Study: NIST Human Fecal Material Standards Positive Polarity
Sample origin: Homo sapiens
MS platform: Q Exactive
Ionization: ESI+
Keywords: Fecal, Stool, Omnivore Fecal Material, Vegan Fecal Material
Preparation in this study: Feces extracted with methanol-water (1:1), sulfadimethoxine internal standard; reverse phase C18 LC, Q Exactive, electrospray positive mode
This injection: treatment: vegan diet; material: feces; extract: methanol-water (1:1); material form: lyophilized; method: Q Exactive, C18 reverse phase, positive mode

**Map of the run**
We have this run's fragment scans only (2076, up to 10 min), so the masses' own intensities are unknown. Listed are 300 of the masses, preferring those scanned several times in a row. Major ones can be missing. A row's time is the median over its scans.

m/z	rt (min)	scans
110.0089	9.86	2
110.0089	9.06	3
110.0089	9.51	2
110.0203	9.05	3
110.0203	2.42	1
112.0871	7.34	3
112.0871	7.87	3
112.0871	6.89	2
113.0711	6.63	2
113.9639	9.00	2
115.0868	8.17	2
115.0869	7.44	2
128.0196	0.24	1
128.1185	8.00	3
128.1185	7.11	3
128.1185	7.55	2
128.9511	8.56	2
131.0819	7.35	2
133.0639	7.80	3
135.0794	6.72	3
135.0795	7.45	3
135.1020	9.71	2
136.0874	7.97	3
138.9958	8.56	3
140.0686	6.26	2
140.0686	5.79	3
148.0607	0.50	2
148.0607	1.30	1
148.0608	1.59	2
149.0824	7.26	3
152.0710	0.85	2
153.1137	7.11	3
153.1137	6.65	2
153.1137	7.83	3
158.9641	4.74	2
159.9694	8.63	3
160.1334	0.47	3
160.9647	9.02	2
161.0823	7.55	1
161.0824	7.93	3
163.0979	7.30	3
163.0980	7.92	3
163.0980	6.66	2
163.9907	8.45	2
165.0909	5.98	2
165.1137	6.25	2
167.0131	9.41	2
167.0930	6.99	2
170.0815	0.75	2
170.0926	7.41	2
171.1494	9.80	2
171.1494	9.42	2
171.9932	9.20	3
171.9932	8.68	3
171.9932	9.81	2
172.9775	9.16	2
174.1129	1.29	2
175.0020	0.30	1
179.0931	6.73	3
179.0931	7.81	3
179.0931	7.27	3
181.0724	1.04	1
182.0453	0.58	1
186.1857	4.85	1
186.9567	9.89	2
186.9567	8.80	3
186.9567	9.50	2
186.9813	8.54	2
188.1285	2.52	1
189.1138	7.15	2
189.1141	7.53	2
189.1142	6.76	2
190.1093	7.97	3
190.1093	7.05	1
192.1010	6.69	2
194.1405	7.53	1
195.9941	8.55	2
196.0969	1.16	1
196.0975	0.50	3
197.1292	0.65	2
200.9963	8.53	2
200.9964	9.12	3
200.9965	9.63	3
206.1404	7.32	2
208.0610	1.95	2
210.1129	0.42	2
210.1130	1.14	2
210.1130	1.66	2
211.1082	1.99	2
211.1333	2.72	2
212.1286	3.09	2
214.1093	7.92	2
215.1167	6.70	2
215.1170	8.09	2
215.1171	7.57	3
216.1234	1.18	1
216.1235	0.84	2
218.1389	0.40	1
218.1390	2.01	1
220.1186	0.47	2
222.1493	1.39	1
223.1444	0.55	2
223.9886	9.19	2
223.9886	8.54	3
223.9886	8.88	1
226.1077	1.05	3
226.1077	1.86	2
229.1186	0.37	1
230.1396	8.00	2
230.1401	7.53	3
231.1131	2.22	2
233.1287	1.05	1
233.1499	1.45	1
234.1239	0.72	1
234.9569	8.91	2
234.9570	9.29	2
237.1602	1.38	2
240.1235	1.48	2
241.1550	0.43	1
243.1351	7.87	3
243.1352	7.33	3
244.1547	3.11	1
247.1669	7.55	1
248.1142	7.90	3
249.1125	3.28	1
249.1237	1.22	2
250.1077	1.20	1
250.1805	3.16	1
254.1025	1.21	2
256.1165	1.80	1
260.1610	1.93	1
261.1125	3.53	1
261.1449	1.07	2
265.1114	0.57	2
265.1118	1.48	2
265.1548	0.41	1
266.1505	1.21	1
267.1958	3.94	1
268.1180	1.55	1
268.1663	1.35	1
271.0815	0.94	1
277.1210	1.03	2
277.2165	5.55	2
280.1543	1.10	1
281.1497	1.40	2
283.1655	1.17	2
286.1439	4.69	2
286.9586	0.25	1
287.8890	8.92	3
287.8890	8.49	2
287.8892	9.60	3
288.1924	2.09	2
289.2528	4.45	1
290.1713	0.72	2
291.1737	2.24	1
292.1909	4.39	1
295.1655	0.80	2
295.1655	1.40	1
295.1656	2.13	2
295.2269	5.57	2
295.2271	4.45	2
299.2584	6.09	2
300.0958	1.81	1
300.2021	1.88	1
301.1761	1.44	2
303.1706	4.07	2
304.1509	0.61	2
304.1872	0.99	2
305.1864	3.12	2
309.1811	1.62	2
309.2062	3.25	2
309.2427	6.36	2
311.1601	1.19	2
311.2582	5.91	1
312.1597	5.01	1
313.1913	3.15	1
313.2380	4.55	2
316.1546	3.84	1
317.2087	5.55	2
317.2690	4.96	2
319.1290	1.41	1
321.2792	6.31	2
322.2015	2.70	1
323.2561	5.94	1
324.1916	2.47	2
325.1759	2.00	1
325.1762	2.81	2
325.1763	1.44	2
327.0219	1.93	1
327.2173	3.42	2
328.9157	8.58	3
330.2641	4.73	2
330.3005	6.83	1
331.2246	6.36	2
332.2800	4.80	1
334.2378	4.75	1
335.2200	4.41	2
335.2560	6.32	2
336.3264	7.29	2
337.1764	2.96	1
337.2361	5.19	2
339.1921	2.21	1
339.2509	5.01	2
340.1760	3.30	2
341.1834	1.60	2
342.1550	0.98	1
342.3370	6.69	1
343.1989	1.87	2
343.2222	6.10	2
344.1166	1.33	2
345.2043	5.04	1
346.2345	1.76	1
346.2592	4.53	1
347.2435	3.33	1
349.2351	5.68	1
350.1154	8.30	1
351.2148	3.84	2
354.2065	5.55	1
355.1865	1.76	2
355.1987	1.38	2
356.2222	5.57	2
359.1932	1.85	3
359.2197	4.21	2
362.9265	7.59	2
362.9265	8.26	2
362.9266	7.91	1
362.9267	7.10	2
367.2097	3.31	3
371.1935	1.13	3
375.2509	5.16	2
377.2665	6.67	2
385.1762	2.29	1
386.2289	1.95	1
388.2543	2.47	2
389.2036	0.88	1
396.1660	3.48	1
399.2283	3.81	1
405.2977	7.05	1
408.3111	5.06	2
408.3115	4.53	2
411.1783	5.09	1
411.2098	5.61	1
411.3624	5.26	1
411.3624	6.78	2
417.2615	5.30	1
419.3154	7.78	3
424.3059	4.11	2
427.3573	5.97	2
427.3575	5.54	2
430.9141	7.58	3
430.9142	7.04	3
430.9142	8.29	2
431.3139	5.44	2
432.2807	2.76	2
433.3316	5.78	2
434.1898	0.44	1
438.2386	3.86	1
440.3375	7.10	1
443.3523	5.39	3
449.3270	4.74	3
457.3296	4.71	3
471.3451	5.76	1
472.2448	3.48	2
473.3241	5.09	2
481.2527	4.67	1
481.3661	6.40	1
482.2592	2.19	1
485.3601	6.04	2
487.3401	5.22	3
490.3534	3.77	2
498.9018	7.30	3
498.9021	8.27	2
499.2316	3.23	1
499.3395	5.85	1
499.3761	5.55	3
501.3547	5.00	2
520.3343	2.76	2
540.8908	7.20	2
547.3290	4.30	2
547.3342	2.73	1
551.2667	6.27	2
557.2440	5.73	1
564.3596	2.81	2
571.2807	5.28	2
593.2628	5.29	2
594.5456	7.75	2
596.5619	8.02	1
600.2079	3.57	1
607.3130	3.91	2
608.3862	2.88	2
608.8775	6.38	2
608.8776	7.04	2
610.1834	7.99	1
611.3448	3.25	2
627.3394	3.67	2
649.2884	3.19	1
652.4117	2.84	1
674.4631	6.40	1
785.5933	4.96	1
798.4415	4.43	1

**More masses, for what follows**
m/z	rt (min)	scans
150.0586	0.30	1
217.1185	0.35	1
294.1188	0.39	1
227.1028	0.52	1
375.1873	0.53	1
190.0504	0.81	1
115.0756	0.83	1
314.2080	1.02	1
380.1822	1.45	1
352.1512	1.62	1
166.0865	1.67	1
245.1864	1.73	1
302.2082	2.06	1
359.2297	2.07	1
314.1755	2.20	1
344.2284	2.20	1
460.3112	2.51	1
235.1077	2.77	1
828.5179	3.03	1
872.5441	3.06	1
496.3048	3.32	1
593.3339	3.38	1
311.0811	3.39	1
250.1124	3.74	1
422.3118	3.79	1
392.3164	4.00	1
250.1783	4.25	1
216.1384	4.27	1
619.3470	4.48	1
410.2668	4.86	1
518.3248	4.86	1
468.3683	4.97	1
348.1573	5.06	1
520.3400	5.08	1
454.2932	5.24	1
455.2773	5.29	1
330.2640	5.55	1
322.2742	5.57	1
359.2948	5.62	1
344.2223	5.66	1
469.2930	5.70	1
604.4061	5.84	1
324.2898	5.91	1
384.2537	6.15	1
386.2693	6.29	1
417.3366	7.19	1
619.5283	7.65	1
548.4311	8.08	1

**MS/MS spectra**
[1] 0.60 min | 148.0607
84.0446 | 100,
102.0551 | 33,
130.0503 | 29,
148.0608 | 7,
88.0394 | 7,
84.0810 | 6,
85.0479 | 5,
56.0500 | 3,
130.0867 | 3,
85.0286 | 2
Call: [M+H]+, C5H9NO4, NC(CCC(=O)O)C(=O)O, glutamic acid [level 2].
Peaks:
148.0608 = C5H10NO4+ precursor
130.0503 = C5H8NO3+ loss of H2O
102.0551 = C4H8NO2+ loss of CH2O2
85.0286 = C4H5O2+ loss of CH5NO2
84.0446 = C4H6NO+ loss of CH2O2 + H2O
56.0500 = C3H6N+ loss of C2H4O4

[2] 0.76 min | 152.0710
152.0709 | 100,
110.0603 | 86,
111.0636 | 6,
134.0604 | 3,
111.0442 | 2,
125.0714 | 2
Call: Acetaminophen, CC(=O)Nc1ccc(O)cc1; C8H9NO2, [M+H]+. No standard was run. Estimated probability 0.91.
Peaks:
152.0709 = C8H10NO2+ precursor
110.0603 = C6H8NO+ loss of C2H2O
Possible structures for C8H9NO2 [M+H]+ (probability):
Acetaminophen, CC(=O)Nc1ccc(O)cc1: 0.91
something else: 0.09

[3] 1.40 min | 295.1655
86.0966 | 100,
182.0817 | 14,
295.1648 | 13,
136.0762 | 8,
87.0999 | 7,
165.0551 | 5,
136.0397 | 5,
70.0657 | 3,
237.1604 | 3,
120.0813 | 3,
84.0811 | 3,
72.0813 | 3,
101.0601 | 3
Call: Tentatively H-Leu-Tyr-OH, CC(C)CC(N)C(=O)NC(Cc1ccc(O)cc1)C(=O)O or a related isomer (C15H22N2O4, [M+H]+). Estimated probability 0.62. Likely class: Carboxylic acids and derivatives.
Peaks:
295.1648 = C15H23N2O4+ precursor
182.0817 = C9H12NO3+ loss of C6H11NO
165.0551 = C9H9O3+ loss of C6H14N2O
136.0762 = C8H10NO+ loss of C7H13NO3
136.0397 = C7H6NO2+ loss of C8H17NO2
86.0966 = C5H12N+

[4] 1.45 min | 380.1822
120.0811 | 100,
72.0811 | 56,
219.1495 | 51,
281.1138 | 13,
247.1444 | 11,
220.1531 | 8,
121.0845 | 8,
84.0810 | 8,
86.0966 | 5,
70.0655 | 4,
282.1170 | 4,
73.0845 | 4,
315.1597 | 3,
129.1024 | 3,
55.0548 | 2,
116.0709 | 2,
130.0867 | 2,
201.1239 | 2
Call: Tentatively Val-Phe-Asp, CC(C)C(N)C(=O)NC(Cc1ccccc1)C(=O)NC(CC(=O)O)C(=O)O or a related isomer (C18H25N3O6, [M+H]+). Estimated probability 0.62. Likely class: Polypeptides.
Peaks:
281.1138 = C13H17N2O5+ loss of C5H9NO
247.1444 = C14H19N2O2+ loss of C4H7NO4
219.1495 = C13H19N2O+ loss of C5H7NO5
120.0811 = C8H10N+
86.0966 = C5H12N+
84.0810 = C5H10N+
72.0811 = C4H10N+
70.0655 = C4H8N+

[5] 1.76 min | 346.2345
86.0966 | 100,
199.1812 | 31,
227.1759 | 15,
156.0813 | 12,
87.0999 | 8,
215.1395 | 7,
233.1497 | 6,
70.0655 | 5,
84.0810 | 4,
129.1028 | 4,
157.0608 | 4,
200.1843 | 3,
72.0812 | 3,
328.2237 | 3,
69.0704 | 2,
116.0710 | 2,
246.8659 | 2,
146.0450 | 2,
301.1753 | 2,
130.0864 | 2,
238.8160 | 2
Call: Tentatively Leu-Leu-Thr, CC(C)CC(N)C(=O)NC(CC(C)C)C(=O)NC(C(=O)O)C(C)O or a related isomer (C16H31N3O5, [M+H]+). Estimated probability 0.50. Likely class: Polypeptides.
Peaks:
233.1497 = C10H21N2O4+ loss of C6H11NO
227.1759 = C12H23N2O2+ loss of C4H9NO3
215.1395 = C10H19N2O3+ loss of C6H13NO2
199.1812 = C11H23N2O+ loss of C5H9NO4
156.0813 = C11H10N+
86.0966 = C5H12N+
70.0655 = C4H8N+

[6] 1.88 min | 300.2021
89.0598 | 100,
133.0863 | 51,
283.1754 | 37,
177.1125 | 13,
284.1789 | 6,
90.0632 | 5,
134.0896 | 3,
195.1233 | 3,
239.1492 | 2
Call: Hexaethylene glycol, OCCOCCOCCOCCOCCOCCO; C12H26O7, [M+NH4]+. No standard was run. Estimated probability 0.94.
Peaks:
283.1754 = C12H27O7+ loss of NH3
133.0863 = C6H13O3+ (piece *CCOCCOCCO)
89.0598 = C4H9O2+ (piece *CCOCCO)
Possible structures for C12H26O7 [M+NH4]+ (probability):
Hexaethylene glycol, OCCOCCOCCOCCOCCOCCO: 0.94
something else: 0.06

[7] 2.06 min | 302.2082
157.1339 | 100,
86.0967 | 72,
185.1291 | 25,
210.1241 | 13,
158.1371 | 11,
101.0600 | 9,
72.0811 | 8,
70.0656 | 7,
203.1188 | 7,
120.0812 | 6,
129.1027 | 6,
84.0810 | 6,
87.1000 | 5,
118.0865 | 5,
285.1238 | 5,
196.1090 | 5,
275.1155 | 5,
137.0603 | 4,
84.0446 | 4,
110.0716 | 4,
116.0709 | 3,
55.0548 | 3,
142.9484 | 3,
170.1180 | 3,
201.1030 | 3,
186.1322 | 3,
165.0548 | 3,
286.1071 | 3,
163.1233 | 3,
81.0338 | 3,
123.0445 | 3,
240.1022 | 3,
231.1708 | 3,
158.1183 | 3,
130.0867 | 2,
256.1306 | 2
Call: Tentatively Ala-Ile-Val, CCC(C)C(NC(=O)C(C)N)C(=O)NC(C(=O)O)C(C)C or a related isomer (C14H27N3O4, [M+H]+). Estimated probability 0.54.
Peaks:
203.1188 = C12H15N2O+
185.1291 = C9H17N2O2+ loss of C5H11NO2
157.1339 = C8H17N2O+ loss of C6H11NO3
137.0603 = C8H9O2+
129.1027 = C6H13N2O+ loss of C8H15NO3
120.0812 = C8H10N+
118.0865 = C5H12NO2+ loss of C9H16N2O2
101.0600 = C5H9O2+
86.0967 = C5H12N+
84.0810 = C5H10N+
72.0811 = C4H10N+
70.0656 = C4H8N+

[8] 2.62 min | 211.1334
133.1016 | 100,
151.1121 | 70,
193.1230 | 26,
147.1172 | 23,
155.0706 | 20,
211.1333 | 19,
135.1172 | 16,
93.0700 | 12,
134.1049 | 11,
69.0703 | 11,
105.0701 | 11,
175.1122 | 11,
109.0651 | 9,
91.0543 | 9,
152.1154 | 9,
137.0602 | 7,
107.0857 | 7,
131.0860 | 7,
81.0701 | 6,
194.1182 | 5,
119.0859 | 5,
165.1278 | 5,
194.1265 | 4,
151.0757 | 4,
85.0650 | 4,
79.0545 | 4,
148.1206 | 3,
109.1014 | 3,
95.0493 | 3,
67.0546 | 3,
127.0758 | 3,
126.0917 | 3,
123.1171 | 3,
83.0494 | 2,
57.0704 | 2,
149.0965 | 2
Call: Jasmonic acid, C12H18O3, [M+H]+, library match (level 2). SMILES CCC=CCC1C(=O)CCC1CC(=O)O.
Peaks:
211.1333 = C12H19O3+ precursor
193.1230 = C12H17O2+ loss of H2O
175.1122 = C12H15O+ loss of 2 H2O
165.1278 = C11H17O+ loss of CH2O2
155.0706 = C8H11O3+ (piece *CC1C(=O)CCC1CC(=O)O)
151.1121 = C10H15O+ (piece *C1CCC(=O)C1CC=CCC)
151.0757 = C9H11O2+ loss of C3H8O
149.0965 = C10H13O+ loss of C2H6O2
147.1172 = C11H15+ loss of CH2O2 + H2O
137.0602 = C8H9O2+ loss of C4H10O
133.1016 = C10H13+ loss of C2H6O3
131.0860 = C10H11+
127.0758 = C7H11O2+ loss of C5H8O
123.1171 = C9H15+ loss of C3H4O3
119.0859 = C9H11+ loss of C3H8O3
109.1014 = C8H13+ loss of C4H6O3
109.0651 = C7H9O+ loss of C5H10O2
107.0857 = C8H11+ loss of C4H8O3
105.0701 = C8H9+ loss of C4H10O3
95.0493 = C6H7O+ loss of C6H12O2
93.0700 = C7H9+ loss of C5H10O3
91.0543 = C7H7+ loss of C5H12O3
85.0650 = C5H9O+ loss of C7H10O2
83.0494 = C5H7O+ loss of C7H12O2
81.0701 = C6H9+ loss of C6H10O3
79.0545 = C6H7+ loss of C6H12O3
69.0703 = C5H9+ (piece *CC=CCC)
67.0546 = C5H7+ loss of C7H12O3
57.0704 = C4H9+ (piece *C=CCC)

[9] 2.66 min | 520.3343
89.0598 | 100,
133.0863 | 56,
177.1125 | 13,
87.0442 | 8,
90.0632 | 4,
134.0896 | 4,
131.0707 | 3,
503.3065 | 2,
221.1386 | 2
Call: [M+NH4]+ of undecaethylene glycol (C22H46O12); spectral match. C(COCCOCCOCCOCCO)OCCOCCOCCOCCOCCOCCO. Belongs to Organic oxygen compounds / Organooxygen compounds.
Peaks:
503.3065 = C22H47O12+ loss of NH3
221.1386 = C10H21O5+ (piece *CCOCCOCCOCCOCCO)
177.1125 = C8H17O4+ (piece *CCOCCOCCOCCO)
133.0863 = C6H13O3+ (piece *CCOCCOCCO)
131.0707 = C6H11O3+
89.0598 = C4H9O2+ (piece *CCOCCO)
87.0442 = C4H7O2+

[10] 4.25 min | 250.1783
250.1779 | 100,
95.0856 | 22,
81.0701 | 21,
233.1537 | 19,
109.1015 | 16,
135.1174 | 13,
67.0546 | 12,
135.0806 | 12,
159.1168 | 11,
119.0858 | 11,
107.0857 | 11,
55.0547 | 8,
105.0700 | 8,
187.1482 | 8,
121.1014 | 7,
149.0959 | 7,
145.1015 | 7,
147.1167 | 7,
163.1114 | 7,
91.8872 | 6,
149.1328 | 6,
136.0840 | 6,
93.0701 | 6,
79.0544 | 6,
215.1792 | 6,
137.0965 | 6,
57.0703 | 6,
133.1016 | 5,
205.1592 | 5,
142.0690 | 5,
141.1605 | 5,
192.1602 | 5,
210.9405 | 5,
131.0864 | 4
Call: Tentatively 13-aminotridec-8-enoic acid, NCCCCC=CCCCCCCC(=O)O or a related isomer (C13H25NO2, [M+Na]+). Another ion of the same compound would help confirm this. Estimated probability 0.54.
Peaks:
250.1779 = C13H25NNaO2+ precursor
163.1114 = C11H15O+
159.1168 = C12H15+
149.1328 = C11H17+
149.0959 = C10H13O+
147.1167 = C11H15+
145.1015 = C11H13+
137.0965 = C9H13O+
135.1174 = C10H15+
135.0806 = C9H11O+
133.1016 = C10H13+
131.0864 = C10H11+
121.1014 = C9H13+
119.0858 = C9H11+
109.1015 = C8H13+ loss of C5H12NNaO2
107.0857 = C8H11+
105.0700 = C8H9+
95.0856 = C7H11+ loss of C6H14NNaO2
93.0701 = C7H9+
81.0701 = C6H9+ loss of C7H16NNaO2
79.0544 = C6H7+
67.0546 = C5H7+ loss of C8H18NNaO2
57.0703 = C4H9+ loss of C9H16NNaO2
55.0547 = C4H7+ loss of C9H18NNaO2

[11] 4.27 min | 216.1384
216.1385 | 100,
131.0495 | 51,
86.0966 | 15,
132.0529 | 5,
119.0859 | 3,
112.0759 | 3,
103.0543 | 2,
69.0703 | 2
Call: [M+H]+ of C14H17NO; best candidate, uncertain: N-Cinnamoylpiperidine, O=C(C=Cc1ccccc1)N1CCCCC1. Estimated probability 0.68. Likely class: Cinnamic acids and derivatives.
Peaks:
216.1385 = C14H18NO+ precursor
131.0495 = C9H7O+ loss of C5H11N
119.0859 = C9H11+ loss of C5H7NO
112.0759 = C6H10NO+ loss of C8H8
103.0543 = C8H7+ loss of C6H11NO
86.0966 = C5H12N+ loss of C9H6O
Possible structures for C14H17NO [M+H]+ (probability):
N-Cinnamoylpiperidine, O=C(C=Cc1ccccc1)N1CCCCC1: 0.68
something else: 0.32

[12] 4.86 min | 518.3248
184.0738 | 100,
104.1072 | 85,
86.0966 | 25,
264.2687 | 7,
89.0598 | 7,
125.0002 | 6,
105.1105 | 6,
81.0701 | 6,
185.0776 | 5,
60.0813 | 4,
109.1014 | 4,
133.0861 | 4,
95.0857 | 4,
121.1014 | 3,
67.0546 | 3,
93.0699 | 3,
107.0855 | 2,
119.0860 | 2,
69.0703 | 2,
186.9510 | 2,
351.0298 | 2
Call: Lipid: LPC 18:3 (C26H48NO7P, [M+H]+).
Peaks:
264.2687 = C18H34N+
184.0738 = C5H15NO4P+
125.0002 = C2H6O4P+
104.1072 = C5H14NO+
86.0966 = C5H12N+
81.0701 = C6H9+
60.0813 = C3H10N+

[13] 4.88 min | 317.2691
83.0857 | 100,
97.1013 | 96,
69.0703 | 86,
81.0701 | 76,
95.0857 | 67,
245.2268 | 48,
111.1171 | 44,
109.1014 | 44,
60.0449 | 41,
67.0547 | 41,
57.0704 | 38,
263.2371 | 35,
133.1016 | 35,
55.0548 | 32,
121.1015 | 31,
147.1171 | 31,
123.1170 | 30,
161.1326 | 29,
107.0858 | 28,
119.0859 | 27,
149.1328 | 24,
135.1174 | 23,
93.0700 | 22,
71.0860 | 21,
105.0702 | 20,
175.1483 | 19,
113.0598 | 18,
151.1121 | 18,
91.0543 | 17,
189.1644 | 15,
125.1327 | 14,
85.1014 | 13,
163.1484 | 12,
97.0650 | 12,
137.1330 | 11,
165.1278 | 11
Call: [M+H]+ of C18H36O4; probably 9,10-Dihydroxystearic acid, CCCCCCCCC(O)C(O)CCCCCCCC(=O)O or a near isomer. Estimated probability 0.83. Likely class: Fatty Acyls.
Peaks:
263.2371 = C18H31O+ loss of 3 H2O
245.2268 = C18H29+
165.1278 = C11H17O+
163.1484 = C12H19+
161.1326 = C12H17+
151.1121 = C10H15O+
149.1328 = C11H17+
147.1171 = C11H15+
137.1330 = C10H17+
135.1174 = C10H15+
133.1016 = C10H13+
125.1327 = C9H17+ loss of C9H20O4
123.1170 = C9H15+
121.1015 = C9H13+
119.0859 = C9H11+
113.0598 = C6H9O2+
111.1171 = C8H15+
109.1014 = C8H13+
107.0858 = C8H11+
105.0702 = C8H9+
97.1013 = C7H13+
97.0650 = C6H9O+
95.0857 = C7H11+
93.0700 = C7H9+
91.0543 = C7H7+
85.1014 = C6H13+
83.0857 = C6H11+
81.0701 = C6H9+
71.0860 = C5H11+
69.0703 = C5H9+
67.0547 = C5H7+
57.0704 = C4H9+
55.0548 = C4H7+

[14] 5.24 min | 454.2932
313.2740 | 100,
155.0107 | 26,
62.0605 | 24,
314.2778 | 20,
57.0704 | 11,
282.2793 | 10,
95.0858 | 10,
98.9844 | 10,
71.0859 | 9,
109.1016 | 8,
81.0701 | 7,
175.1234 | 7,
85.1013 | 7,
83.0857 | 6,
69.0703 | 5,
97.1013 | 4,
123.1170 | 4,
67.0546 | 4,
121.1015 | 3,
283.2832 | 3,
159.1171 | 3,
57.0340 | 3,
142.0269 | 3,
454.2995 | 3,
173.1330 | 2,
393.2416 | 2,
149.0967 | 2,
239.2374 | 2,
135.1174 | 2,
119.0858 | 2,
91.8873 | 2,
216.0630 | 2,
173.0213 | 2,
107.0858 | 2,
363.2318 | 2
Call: Lipid: LPE 16:0 (C21H44NO7P, [M+H]+).
Peaks:
313.2740 = C19H37O3+ loss of C2H8NO4P
282.2793 = C18H36NO+ loss of C3H9O6P
155.0107 = C3H8O5P+
109.1016 = C8H13+
98.9844 = H4O4P+
97.1013 = C7H13+
95.0858 = C7H11+
85.1013 = C6H13+
83.0857 = C6H11+
81.0701 = C6H9+
71.0859 = C5H11+
69.0703 = C5H9+
62.0605 = C2H8NO+
57.0704 = C4H9+

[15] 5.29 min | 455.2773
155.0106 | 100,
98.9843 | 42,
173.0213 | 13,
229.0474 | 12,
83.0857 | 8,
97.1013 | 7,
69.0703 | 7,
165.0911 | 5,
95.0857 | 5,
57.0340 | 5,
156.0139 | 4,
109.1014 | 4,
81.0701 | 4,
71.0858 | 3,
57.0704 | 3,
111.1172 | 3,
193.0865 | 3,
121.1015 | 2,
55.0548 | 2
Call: Tentatively the lipid LPG O-15:1 (C21H43O8P, [M+H]+). Estimated probability 0.50.
Peaks:
229.0474 = C6H14O7P+
173.0213 = C3H10O6P+
165.0911 = C10H13O2+
155.0106 = C3H8O5P+
98.9843 = H4O4P+
97.1013 = C7H13+
95.0857 = C7H11+
83.0857 = C6H11+
69.0703 = C5H9+
57.0340 = C3H5O+

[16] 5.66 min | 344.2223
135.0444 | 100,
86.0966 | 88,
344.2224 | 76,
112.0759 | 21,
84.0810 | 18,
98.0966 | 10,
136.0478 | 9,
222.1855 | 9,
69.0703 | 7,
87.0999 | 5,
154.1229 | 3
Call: Piperolein B, C21H29NO3, [M+H]+, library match (level 2). SMILES O=C(CCCCCCC=Cc1ccc2c(c1)OCO2)N1CCCCC1. Belongs to Benzodioxoles.
Peaks:
344.2224 = C21H30NO3+ precursor
222.1855 = C14H24NO+ (piece *C=CCCCCCCC(=O)N1CCCCC1)
154.1229 = C9H16NO+ (piece *CCCC(=O)N1CCCCC1)
135.0444 = C8H7O2+
112.0759 = C6H10NO+ (piece *C(=O)N1CCCCC1)
98.0966 = C6H12N+
86.0966 = C5H12N+ (piece *N1CCCCC1)
84.0810 = C5H10N+ tetrahydropyridinium (piperidine type)
69.0703 = C5H9+

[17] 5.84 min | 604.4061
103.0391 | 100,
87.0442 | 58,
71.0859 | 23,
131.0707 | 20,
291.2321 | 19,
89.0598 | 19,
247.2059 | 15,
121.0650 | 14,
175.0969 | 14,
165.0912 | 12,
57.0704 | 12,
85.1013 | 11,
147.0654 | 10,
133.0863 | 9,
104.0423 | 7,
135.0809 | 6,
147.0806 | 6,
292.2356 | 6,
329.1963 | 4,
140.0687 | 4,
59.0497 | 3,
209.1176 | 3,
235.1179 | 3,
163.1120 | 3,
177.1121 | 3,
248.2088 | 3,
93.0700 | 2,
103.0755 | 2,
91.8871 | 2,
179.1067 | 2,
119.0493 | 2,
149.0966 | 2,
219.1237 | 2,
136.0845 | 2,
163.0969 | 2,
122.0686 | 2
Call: Tentatively CCCCCCCCCc1ccc(OCCOCCOCCOCCOCCOCCOCCOCC(=O)O)cc1 or a related isomer (C31H54O10, [M+NH4]+). Estimated probability 0.52. Likely class: Phenol ethers.
Peaks:
291.2321 = C19H31O2+
247.2059 = C17H27O+
175.0969 = C8H15O4+
165.0912 = C10H13O2+
147.0806 = C10H11O+
147.0654 = C6H11O4+
135.0809 = C9H11O+
133.0863 = C6H13O3+
131.0707 = C6H11O3+
121.0650 = C8H9O+
103.0391 = C4H7O3+
89.0598 = C4H9O2+
87.0442 = C4H7O2+
85.1013 = C6H13+
71.0859 = C5H11+
57.0704 = C4H9+
Possible structures for C31H54O10 [M+NH4]+ (probability):
CCCCCCCCCc1ccc(OCCOCCOCCOCCOCCOCCOCCOCC(=O)O)cc1: 0.39
CCC(C)CCC(CC)c1ccc(OCCOCCOCCOCCOCCOCCOCCOCC(=O)O)cc1: 0.05
CCCCCCC(C)(C)c1ccc(OCCOCCOCCOCCOCCOCCOCCOCC(=O)O)cc1 (in silico): 0.03
something else: 0.53

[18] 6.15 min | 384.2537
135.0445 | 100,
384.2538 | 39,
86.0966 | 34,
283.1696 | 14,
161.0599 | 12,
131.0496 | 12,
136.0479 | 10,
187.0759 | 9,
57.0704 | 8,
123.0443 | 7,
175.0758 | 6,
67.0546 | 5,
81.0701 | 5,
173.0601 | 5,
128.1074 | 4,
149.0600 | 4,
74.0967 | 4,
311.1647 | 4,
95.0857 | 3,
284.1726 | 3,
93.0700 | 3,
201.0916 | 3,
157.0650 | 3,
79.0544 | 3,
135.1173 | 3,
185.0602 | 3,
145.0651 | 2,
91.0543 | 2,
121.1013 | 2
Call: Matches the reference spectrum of guineensine. Formula C24H33NO3, ion [M+H]+, structure CC(C)CNC(=O)C=CC=CCCCCCCC=Cc1ccc2c(c1)OCO2. Chain isomers are possible.
Peaks:
384.2538 = C24H34NO3+ precursor
311.1647 = C20H23O3+ loss of C4H11N
283.1696 = C19H23O2+ loss of C5H11NO
201.0916 = C13H13O2+ loss of C11H21NO
187.0759 = C12H11O2+ loss of C12H23NO
185.0602 = C12H9O2+ loss of C12H25NO
175.0758 = C11H11O2+
173.0601 = C11H9O2+
161.0599 = C10H9O2+
149.0600 = C9H9O2+
135.0445 = C8H7O2+
131.0496 = C9H7O+
128.1074 = C7H14NO+
123.0443 = C7H7O2+
95.0857 = C7H11+
91.0543 = C7H7+
86.0966 = C5H12N+
81.0701 = C6H9+
74.0967 = C4H12N+
67.0546 = C5H7+
57.0704 = C4H9+

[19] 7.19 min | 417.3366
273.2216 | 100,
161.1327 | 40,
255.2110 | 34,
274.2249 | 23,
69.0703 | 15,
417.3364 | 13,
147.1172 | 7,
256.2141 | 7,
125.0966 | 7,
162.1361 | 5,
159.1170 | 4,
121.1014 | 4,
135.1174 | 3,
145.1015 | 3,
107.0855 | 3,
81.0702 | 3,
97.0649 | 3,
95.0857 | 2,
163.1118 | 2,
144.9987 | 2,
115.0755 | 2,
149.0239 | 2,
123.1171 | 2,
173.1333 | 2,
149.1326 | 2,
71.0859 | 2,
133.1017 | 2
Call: Level 3: C27H44O3 | [M+H]+ | Tigogenin or isomer | C1CC2(C)C(CCC3C2CCC2(C)C3CC3OC4(CCC(C)CO4)C(C)C32)CC1O.
Peaks:
417.3364 = C27H45O3+ precursor
273.2216 = C19H29O+ loss of C8H16O2
255.2110 = C19H27+ loss of C8H18O3
173.1333 = C13H17+
161.1327 = C12H17+
159.1170 = C12H15+
147.1172 = C11H15+
145.1015 = C11H13+
135.1174 = C10H15+
133.1017 = C10H13+
125.0966 = C8H13O+
121.1014 = C9H13+
115.0755 = C6H11O2+
97.0649 = C6H9O+
95.0857 = C7H11+
81.0702 = C6H9+
69.0703 = C5H9+

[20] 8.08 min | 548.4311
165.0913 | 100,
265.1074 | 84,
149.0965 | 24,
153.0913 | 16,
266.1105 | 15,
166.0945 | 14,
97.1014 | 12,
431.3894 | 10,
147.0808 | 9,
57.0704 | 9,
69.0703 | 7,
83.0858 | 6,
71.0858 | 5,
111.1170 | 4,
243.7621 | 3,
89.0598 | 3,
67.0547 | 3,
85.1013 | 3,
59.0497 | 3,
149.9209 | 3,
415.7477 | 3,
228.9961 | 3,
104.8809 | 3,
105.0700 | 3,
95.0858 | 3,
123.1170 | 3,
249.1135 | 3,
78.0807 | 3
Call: [M+NH4]+ of C33H54O5; probably vitamin e succinate, Cc1c(C)c2c(c(C)c1OC(=O)CCC(=O)O)CCC(C)(CCCC(C)CCCC(C)CCCC(C)C)O2 or a near isomer. Estimated probability 0.72. Likely class: Prenol lipids.
Peaks:
431.3894 = C29H51O2+ loss of C4H7NO3
265.1074 = C14H17O5+
165.0913 = C10H13O2+
153.0913 = C9H13O2+
149.0965 = C10H13O+
147.0808 = C10H11O+
97.1014 = C7H13+
83.0858 = C6H11+
71.0858 = C5H11+
69.0703 = C5H9+
57.0704 = C4H9+

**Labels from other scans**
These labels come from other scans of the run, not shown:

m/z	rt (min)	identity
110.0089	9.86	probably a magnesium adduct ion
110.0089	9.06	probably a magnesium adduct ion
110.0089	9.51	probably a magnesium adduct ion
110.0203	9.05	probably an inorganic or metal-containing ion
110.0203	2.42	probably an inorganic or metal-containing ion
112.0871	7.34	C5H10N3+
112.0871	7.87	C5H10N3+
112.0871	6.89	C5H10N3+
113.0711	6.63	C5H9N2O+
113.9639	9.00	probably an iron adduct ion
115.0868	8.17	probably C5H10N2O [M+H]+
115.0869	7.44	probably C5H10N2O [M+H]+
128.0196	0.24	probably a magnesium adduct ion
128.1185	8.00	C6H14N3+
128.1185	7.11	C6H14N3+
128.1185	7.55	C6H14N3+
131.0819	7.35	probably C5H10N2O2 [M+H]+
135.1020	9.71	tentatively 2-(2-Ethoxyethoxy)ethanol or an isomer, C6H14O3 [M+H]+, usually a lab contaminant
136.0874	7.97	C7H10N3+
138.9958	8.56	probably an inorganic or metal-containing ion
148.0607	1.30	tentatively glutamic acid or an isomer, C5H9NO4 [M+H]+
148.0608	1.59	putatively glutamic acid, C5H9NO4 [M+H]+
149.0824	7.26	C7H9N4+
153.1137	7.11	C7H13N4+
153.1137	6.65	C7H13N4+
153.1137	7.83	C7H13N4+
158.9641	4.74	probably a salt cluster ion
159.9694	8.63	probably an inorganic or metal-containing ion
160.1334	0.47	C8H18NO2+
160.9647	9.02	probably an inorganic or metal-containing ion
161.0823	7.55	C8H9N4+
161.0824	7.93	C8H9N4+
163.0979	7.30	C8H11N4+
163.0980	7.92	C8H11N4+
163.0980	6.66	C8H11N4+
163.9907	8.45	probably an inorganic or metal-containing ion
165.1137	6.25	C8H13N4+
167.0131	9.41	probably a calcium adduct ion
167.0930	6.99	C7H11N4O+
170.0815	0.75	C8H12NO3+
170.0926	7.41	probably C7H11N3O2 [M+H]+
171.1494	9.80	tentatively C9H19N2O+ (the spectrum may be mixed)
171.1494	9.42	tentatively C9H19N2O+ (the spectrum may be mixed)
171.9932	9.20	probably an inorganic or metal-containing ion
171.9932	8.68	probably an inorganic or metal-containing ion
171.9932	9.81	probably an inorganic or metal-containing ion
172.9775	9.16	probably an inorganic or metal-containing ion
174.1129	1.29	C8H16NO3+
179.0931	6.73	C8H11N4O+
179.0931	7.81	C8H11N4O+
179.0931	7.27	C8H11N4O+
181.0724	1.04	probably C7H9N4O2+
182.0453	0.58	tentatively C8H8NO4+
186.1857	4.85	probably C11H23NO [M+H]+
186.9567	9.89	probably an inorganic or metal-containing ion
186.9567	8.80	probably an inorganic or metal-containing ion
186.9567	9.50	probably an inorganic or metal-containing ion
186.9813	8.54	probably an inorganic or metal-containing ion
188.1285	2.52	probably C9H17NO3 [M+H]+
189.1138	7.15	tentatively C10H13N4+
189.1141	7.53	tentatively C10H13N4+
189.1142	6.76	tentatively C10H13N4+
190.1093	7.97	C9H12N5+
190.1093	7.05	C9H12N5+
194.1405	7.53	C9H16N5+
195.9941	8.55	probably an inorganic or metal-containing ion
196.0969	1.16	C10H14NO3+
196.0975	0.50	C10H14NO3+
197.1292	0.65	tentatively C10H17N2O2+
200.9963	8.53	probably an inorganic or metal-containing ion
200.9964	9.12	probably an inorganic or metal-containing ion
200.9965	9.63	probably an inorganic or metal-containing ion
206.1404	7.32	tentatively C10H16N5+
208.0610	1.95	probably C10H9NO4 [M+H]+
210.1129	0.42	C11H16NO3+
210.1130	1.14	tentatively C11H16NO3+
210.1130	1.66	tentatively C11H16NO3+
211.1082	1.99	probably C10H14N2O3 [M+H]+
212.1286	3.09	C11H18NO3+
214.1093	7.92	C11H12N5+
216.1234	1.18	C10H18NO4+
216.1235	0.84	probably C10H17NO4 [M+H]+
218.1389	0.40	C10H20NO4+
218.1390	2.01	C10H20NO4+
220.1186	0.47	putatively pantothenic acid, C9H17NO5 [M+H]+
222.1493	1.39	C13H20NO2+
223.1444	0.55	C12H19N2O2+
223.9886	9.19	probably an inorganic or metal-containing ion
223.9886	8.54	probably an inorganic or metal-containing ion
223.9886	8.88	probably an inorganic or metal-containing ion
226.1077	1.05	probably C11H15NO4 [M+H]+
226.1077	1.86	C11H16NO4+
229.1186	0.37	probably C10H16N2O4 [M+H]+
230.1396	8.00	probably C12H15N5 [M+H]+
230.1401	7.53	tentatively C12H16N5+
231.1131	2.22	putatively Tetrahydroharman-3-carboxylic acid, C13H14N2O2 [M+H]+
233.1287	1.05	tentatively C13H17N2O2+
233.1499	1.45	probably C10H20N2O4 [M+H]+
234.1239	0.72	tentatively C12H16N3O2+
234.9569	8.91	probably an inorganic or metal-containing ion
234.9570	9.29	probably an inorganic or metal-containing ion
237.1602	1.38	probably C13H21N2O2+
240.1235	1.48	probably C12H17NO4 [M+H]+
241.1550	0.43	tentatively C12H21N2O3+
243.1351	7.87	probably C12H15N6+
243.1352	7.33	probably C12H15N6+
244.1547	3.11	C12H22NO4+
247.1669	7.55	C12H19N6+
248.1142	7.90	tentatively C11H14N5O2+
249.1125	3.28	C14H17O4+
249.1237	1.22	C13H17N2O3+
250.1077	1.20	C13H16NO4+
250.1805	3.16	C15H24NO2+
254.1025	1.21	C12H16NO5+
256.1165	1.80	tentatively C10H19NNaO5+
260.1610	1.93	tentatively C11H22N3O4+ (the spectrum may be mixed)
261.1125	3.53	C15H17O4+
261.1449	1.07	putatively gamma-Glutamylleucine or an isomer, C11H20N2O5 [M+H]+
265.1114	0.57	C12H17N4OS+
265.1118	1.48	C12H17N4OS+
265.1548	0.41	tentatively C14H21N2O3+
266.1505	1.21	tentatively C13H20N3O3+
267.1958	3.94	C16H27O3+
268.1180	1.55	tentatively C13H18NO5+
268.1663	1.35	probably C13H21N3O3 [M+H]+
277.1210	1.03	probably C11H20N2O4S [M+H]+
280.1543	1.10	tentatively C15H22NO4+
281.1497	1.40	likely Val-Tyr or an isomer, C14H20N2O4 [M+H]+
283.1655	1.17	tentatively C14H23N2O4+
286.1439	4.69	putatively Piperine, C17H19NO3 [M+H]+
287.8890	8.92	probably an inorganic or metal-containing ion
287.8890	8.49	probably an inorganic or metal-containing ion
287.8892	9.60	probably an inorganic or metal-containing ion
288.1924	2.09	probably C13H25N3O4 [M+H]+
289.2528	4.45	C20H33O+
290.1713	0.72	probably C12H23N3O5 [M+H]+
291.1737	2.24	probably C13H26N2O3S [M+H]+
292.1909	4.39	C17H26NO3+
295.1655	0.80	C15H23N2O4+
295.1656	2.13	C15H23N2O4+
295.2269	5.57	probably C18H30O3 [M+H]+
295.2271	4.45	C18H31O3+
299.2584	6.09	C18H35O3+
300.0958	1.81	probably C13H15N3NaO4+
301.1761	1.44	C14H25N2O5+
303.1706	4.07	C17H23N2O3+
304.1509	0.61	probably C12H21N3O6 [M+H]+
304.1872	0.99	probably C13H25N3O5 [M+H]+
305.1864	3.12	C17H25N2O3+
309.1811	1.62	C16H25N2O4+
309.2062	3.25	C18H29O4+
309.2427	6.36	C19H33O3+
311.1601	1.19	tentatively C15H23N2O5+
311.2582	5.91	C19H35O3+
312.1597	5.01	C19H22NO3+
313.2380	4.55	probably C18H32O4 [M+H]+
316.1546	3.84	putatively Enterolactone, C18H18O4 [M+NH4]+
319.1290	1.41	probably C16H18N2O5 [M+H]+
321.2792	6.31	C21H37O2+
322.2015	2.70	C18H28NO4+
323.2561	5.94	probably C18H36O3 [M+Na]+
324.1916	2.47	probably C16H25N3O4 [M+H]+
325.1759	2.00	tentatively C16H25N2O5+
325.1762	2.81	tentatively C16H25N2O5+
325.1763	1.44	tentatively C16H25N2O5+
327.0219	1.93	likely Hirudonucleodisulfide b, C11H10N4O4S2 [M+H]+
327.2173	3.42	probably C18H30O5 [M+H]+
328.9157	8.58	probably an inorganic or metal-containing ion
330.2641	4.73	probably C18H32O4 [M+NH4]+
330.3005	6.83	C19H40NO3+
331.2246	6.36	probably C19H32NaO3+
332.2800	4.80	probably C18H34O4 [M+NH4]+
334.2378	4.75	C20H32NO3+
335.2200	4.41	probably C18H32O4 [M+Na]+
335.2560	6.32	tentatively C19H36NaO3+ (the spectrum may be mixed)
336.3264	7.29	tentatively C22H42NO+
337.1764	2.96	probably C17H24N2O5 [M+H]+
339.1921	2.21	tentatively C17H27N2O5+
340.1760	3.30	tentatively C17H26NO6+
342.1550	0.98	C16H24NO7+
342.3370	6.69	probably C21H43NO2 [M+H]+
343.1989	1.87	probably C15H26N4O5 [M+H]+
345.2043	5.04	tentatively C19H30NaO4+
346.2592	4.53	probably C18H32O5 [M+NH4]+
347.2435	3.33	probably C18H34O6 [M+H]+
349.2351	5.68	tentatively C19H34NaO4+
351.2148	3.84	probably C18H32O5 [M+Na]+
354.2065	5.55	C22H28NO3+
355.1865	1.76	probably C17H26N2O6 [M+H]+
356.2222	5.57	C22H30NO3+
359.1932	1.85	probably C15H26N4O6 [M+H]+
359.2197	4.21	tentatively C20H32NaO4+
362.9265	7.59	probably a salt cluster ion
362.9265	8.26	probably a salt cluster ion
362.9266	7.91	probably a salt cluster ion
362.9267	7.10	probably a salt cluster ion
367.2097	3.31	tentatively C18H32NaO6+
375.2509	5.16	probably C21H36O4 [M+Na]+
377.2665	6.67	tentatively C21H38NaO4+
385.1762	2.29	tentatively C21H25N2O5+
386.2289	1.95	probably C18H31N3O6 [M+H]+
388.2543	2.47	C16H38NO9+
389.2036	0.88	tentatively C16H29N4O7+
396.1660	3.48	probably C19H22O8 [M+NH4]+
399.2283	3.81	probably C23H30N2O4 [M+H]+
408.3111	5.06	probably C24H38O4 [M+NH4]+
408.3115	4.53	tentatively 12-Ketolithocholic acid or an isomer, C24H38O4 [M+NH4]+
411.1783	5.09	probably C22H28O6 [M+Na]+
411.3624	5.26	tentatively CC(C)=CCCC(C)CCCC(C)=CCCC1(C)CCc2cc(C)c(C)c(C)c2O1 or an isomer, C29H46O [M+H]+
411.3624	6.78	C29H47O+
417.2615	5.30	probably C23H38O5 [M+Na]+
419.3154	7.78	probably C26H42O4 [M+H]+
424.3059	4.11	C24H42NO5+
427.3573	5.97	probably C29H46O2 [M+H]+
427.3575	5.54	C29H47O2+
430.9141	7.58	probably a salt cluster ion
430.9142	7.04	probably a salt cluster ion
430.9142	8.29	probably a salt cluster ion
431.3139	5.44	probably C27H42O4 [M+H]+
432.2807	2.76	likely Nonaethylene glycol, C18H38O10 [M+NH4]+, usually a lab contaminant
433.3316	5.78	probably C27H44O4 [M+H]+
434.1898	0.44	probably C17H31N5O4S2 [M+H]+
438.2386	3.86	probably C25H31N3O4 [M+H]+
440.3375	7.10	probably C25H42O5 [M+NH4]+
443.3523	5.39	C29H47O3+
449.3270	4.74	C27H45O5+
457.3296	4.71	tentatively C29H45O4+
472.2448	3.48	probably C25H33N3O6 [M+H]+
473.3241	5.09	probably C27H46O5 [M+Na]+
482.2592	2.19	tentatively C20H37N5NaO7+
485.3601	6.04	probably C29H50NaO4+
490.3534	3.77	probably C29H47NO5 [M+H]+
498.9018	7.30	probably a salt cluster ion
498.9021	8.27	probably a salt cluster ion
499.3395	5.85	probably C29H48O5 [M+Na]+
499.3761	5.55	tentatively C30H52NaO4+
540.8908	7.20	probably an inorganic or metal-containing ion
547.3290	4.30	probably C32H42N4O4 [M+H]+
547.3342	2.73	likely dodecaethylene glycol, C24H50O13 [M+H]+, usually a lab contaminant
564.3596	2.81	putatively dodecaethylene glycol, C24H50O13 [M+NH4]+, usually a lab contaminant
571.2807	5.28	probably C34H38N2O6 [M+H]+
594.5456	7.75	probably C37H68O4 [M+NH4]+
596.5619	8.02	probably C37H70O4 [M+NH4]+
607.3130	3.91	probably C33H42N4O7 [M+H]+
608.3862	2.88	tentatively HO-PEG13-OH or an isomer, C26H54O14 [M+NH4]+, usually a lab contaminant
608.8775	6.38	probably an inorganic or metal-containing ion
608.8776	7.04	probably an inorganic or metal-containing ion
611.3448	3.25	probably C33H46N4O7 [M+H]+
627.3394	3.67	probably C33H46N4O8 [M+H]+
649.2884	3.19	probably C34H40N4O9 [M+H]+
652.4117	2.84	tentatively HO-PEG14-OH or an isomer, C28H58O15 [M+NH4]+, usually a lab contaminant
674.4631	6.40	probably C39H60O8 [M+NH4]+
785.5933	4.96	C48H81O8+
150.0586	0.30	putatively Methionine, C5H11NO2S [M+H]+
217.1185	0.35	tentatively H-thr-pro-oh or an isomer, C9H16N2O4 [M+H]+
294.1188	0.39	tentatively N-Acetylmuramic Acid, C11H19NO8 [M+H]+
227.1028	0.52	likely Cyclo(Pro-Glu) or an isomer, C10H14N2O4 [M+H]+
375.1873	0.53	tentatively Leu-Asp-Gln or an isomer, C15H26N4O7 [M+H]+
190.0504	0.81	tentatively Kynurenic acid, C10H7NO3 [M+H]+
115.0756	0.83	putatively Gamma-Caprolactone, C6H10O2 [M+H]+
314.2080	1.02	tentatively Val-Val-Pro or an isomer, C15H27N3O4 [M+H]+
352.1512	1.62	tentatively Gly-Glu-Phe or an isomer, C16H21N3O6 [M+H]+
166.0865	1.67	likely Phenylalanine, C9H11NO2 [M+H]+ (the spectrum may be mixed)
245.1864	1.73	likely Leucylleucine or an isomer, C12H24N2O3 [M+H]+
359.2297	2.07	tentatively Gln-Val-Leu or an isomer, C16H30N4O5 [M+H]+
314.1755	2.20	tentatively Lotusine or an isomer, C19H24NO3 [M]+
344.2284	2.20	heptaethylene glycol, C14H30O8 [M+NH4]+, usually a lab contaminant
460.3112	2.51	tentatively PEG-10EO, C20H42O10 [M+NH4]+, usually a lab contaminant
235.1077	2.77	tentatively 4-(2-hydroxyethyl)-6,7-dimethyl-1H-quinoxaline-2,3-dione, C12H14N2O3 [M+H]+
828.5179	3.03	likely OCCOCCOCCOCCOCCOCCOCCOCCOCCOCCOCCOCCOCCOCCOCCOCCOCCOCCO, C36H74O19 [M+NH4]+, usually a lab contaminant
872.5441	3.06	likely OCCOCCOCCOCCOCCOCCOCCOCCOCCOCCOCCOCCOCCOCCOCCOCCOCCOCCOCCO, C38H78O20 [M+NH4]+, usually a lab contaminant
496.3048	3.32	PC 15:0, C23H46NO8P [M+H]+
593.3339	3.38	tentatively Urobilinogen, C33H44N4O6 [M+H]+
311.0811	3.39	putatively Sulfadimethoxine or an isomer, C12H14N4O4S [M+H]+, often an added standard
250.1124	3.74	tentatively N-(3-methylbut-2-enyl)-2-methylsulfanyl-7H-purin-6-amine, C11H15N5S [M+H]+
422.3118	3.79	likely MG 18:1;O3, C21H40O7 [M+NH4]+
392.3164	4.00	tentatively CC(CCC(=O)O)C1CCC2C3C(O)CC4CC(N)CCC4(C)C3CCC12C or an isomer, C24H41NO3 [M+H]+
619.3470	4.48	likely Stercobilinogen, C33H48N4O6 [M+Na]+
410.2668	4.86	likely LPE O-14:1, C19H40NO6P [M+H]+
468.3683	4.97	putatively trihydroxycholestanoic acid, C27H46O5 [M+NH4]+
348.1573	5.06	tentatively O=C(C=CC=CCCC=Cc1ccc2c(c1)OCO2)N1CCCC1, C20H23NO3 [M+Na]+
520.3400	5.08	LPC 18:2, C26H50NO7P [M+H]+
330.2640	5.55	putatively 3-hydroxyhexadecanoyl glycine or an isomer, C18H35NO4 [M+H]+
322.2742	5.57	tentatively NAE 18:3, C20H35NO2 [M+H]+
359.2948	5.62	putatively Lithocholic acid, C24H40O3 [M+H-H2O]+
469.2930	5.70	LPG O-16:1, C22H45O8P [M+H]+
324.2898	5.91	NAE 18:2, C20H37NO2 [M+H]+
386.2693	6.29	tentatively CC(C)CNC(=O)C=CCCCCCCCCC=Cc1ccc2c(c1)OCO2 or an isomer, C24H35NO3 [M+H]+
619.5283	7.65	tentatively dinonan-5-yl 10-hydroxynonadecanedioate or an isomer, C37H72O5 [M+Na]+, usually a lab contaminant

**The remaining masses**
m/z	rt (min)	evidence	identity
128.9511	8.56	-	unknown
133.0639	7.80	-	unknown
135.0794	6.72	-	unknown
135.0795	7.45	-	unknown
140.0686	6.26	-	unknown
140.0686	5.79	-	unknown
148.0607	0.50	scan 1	putatively glutamic acid, C5H9NO4 [M+H]+
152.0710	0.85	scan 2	Acetaminophen, C8H9NO2 [M+H]+
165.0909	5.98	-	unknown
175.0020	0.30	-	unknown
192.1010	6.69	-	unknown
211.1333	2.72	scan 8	putatively Jasmonic acid, C12H18O3 [M+H]+
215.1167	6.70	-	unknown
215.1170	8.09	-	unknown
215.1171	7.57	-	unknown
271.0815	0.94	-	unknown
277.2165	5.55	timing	probably [M+H-H2O]+ of the molecule that gives 295.2269 (C18H30O3)
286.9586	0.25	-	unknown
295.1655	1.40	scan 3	tentatively H-Leu-Tyr-OH or an isomer, C15H22N2O4 [M+H]+
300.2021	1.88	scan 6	Hexaethylene glycol, C12H26O7 [M+NH4]+, usually a lab contaminant
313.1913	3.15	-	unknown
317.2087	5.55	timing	probably [M+Na]+ of the molecule that gives 295.2269 (C18H30O3)
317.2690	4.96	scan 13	likely 9,10-Dihydroxystearic acid or an isomer, C18H36O4 [M+H]+
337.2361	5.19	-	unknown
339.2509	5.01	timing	probably [M+Na]+ of the molecule that gives 317.2690 (likely 9,10-Dihydroxystearic acid or an isomer)
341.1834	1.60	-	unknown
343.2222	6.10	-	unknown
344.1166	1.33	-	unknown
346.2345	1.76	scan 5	tentatively Leu-Leu-Thr or an isomer, C16H31N3O5 [M+H]+
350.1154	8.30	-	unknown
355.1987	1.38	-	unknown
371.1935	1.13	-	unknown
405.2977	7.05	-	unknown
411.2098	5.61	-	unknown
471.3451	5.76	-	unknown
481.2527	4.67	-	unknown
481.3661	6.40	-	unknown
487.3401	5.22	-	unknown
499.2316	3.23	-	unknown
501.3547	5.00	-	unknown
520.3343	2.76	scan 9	putatively undecaethylene glycol, C22H46O12 [M+NH4]+, usually a lab contaminant
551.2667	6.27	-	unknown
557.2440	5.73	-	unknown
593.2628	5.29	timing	probably [M+Na]+ of the molecule that gives 571.2807 (C34H38N2O6)
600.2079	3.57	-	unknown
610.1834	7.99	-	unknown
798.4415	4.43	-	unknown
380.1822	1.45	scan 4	tentatively Val-Phe-Asp or an isomer, C18H25N3O6 [M+H]+
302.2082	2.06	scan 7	tentatively Ala-Ile-Val or an isomer, C14H27N3O4 [M+H]+
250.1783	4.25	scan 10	tentatively 13-aminotridec-8-enoic acid or an isomer, C13H25NO2 [M+Na]+
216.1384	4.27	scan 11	tentatively N-Cinnamoylpiperidine, C14H17NO [M+H]+
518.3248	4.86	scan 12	LPC 18:3, C26H48NO7P [M+H]+
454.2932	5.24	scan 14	LPE 16:0, C21H44NO7P [M+H]+
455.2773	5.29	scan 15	tentatively LPG O-15:1, C21H43O8P [M+H]+
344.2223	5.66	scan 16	putatively Piperolein B, C21H29NO3 [M+H]+
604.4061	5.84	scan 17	tentatively CCCCCCCCCc1ccc(OCCOCCOCCOCCOCCOCCOCCOCC(=O)O)cc1 or an isomer, C31H54O10 [M+NH4]+, usually a lab contaminant
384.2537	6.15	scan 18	putatively guineensine or an isomer, C24H33NO3 [M+H]+
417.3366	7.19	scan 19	tentatively Tigogenin or an isomer, C27H44O3 [M+H]+
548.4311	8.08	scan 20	likely vitamin e succinate or an isomer, C33H54O5 [M+NH4]+

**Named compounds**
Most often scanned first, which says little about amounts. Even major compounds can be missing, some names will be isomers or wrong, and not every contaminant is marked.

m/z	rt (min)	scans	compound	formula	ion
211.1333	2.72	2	putatively Jasmonic acid	C12H18O3	[M+H]+
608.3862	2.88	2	tentatively HO-PEG13-OH or an isomer, usually a lab contaminant	C26H54O14	[M+NH4]+
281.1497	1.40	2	likely Val-Tyr or an isomer	C14H20N2O4	[M+H]+
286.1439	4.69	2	putatively Piperine	C17H19NO3	[M+H]+
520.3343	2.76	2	putatively undecaethylene glycol, usually a lab contaminant	C22H46O12	[M+NH4]+
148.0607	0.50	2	putatively glutamic acid	C5H9NO4	[M+H]+
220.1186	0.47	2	putatively pantothenic acid	C9H17NO5	[M+H]+
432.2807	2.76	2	likely Nonaethylene glycol, usually a lab contaminant	C18H38O10	[M+NH4]+
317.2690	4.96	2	likely 9,10-Dihydroxystearic acid or an isomer	C18H36O4	[M+H]+
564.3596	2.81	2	putatively dodecaethylene glycol, usually a lab contaminant	C24H50O13	[M+NH4]+
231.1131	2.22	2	putatively Tetrahydroharman-3-carboxylic acid	C13H14N2O2	[M+H]+
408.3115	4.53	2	tentatively 12-Ketolithocholic acid or an isomer	C24H38O4	[M+NH4]+
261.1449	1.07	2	putatively gamma-Glutamylleucine or an isomer	C11H20N2O5	[M+H]+
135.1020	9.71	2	tentatively 2-(2-Ethoxyethoxy)ethanol or an isomer, usually a lab contaminant	C6H14O3	[M+H]+
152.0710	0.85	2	Acetaminophen	C8H9NO2	[M+H]+
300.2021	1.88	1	Hexaethylene glycol, usually a lab contaminant	C12H26O7	[M+NH4]+
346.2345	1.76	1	tentatively Leu-Leu-Thr or an isomer	C16H31N3O5	[M+H]+
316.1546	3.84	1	putatively Enterolactone	C18H18O4	[M+NH4]+
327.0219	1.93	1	likely Hirudonucleodisulfide b	C11H10N4O4S2	[M+H]+
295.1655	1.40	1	tentatively H-Leu-Tyr-OH or an isomer	C15H22N2O4	[M+H]+
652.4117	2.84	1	tentatively HO-PEG14-OH or an isomer, usually a lab contaminant	C28H58O15	[M+NH4]+
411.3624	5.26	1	tentatively CC(C)=CCCC(C)CCCC(C)=CCCC1(C)CCc2cc(C)c(C)c(C)c2O1 or an isomer	C29H46O	[M+H]+
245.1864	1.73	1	likely Leucylleucine or an isomer	C12H24N2O3	[M+H]+
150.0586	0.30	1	putatively Methionine	C5H11NO2S	[M+H]+
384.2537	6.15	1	putatively guineensine or an isomer	C24H33NO3	[M+H]+
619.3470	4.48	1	likely Stercobilinogen	C33H48N4O6	[M+Na]+
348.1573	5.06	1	tentatively O=C(C=CC=CCCC=Cc1ccc2c(c1)OCO2)N1CCCC1	C20H23NO3	[M+Na]+
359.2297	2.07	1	tentatively Gln-Val-Leu or an isomer	C16H30N4O5	[M+H]+
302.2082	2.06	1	tentatively Ala-Ile-Val or an isomer	C14H27N3O4	[M+H]+
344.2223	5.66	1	putatively Piperolein B	C21H29NO3	[M+H]+
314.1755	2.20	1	tentatively Lotusine or an isomer	C19H24NO3	[M]+
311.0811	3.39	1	putatively Sulfadimethoxine or an isomer, often an added standard	C12H14N4O4S	[M+H]+
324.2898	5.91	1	NAE 18:2	C20H37NO2	[M+H]+
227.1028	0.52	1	likely Cyclo(Pro-Glu) or an isomer	C10H14N2O4	[M+H]+
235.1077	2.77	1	tentatively 4-(2-hydroxyethyl)-6,7-dimethyl-1H-quinoxaline-2,3-dione	C12H14N2O3	[M+H]+
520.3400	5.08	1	LPC 18:2	C26H50NO7P	[M+H]+
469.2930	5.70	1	LPG O-16:1	C22H45O8P	[M+H]+
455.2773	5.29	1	tentatively LPG O-15:1	C21H43O8P	[M+H]+
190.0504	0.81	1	tentatively Kynurenic acid	C10H7NO3	[M+H]+
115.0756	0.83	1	putatively Gamma-Caprolactone	C6H10O2	[M+H]+
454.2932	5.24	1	LPE 16:0	C21H44NO7P	[M+H]+
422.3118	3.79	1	likely MG 18:1;O3	C21H40O7	[M+NH4]+
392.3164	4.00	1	tentatively CC(CCC(=O)O)C1CCC2C3C(O)CC4CC(N)CCC4(C)C3CCC12C or an isomer	C24H41NO3	[M+H]+
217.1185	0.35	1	tentatively H-thr-pro-oh or an isomer	C9H16N2O4	[M+H]+
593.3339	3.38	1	tentatively Urobilinogen	C33H44N4O6	[M+H]+
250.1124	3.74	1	tentatively N-(3-methylbut-2-enyl)-2-methylsulfanyl-7H-purin-6-amine	C11H15N5S	[M+H]+
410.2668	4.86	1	likely LPE O-14:1	C19H40NO6P	[M+H]+
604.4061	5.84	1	tentatively CCCCCCCCCc1ccc(OCCOCCOCCOCCOCCOCCOCCOCC(=O)O)cc1 or an isomer, usually a lab contaminant	C31H54O10	[M+NH4]+
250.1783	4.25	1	tentatively 13-aminotridec-8-enoic acid or an isomer	C13H25NO2	[M+Na]+
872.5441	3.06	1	likely OCCOCCOCCOCCOCCOCCOCCOCCOCCOCCOCCOCCOCCOCCOCCOCCOCCOCCOCCO, usually a lab contaminant	C38H78O20	[M+NH4]+
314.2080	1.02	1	tentatively Val-Val-Pro or an isomer	C15H27N3O4	[M+H]+
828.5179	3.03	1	likely OCCOCCOCCOCCOCCOCCOCCOCCOCCOCCOCCOCCOCCOCCOCCOCCOCCOCCO, usually a lab contaminant	C36H74O19	[M+NH4]+
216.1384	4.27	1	tentatively N-Cinnamoylpiperidine	C14H17NO	[M+H]+
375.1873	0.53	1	tentatively Leu-Asp-Gln or an isomer	C15H26N4O7	[M+H]+
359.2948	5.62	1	putatively Lithocholic acid	C24H40O3	[M+H-H2O]+
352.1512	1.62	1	tentatively Gly-Glu-Phe or an isomer	C16H21N3O6	[M+H]+
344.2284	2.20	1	heptaethylene glycol, usually a lab contaminant	C14H30O8	[M+NH4]+
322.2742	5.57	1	tentatively NAE 18:3	C20H35NO2	[M+H]+
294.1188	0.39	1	tentatively N-Acetylmuramic Acid	C11H19NO8	[M+H]+
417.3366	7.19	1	tentatively Tigogenin or an isomer	C27H44O3	[M+H]+
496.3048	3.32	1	PC 15:0	C23H46NO8P	[M+H]+
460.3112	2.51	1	tentatively PEG-10EO, usually a lab contaminant	C20H42O10	[M+NH4]+
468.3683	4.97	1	putatively trihydroxycholestanoic acid	C27H46O5	[M+NH4]+
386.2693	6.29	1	tentatively CC(C)CNC(=O)C=CCCCCCCCCC=Cc1ccc2c(c1)OCO2 or an isomer	C24H35NO3	[M+H]+
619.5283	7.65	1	tentatively dinonan-5-yl 10-hydroxynonadecanedioate or an isomer, usually a lab contaminant	C37H72O5	[M+Na]+
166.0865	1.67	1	likely Phenylalanine (the spectrum may be mixed)	C9H11NO2	[M+H]+
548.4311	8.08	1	likely vitamin e succinate or an isomer	C33H54O5	[M+NH4]+
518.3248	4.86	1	LPC 18:3	C26H48NO7P	[M+H]+
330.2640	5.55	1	putatively 3-hydroxyhexadecanoyl glycine or an isomer	C18H35NO4	[M+H]+
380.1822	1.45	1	tentatively Val-Phe-Asp or an isomer	C18H25N3O6	[M+H]+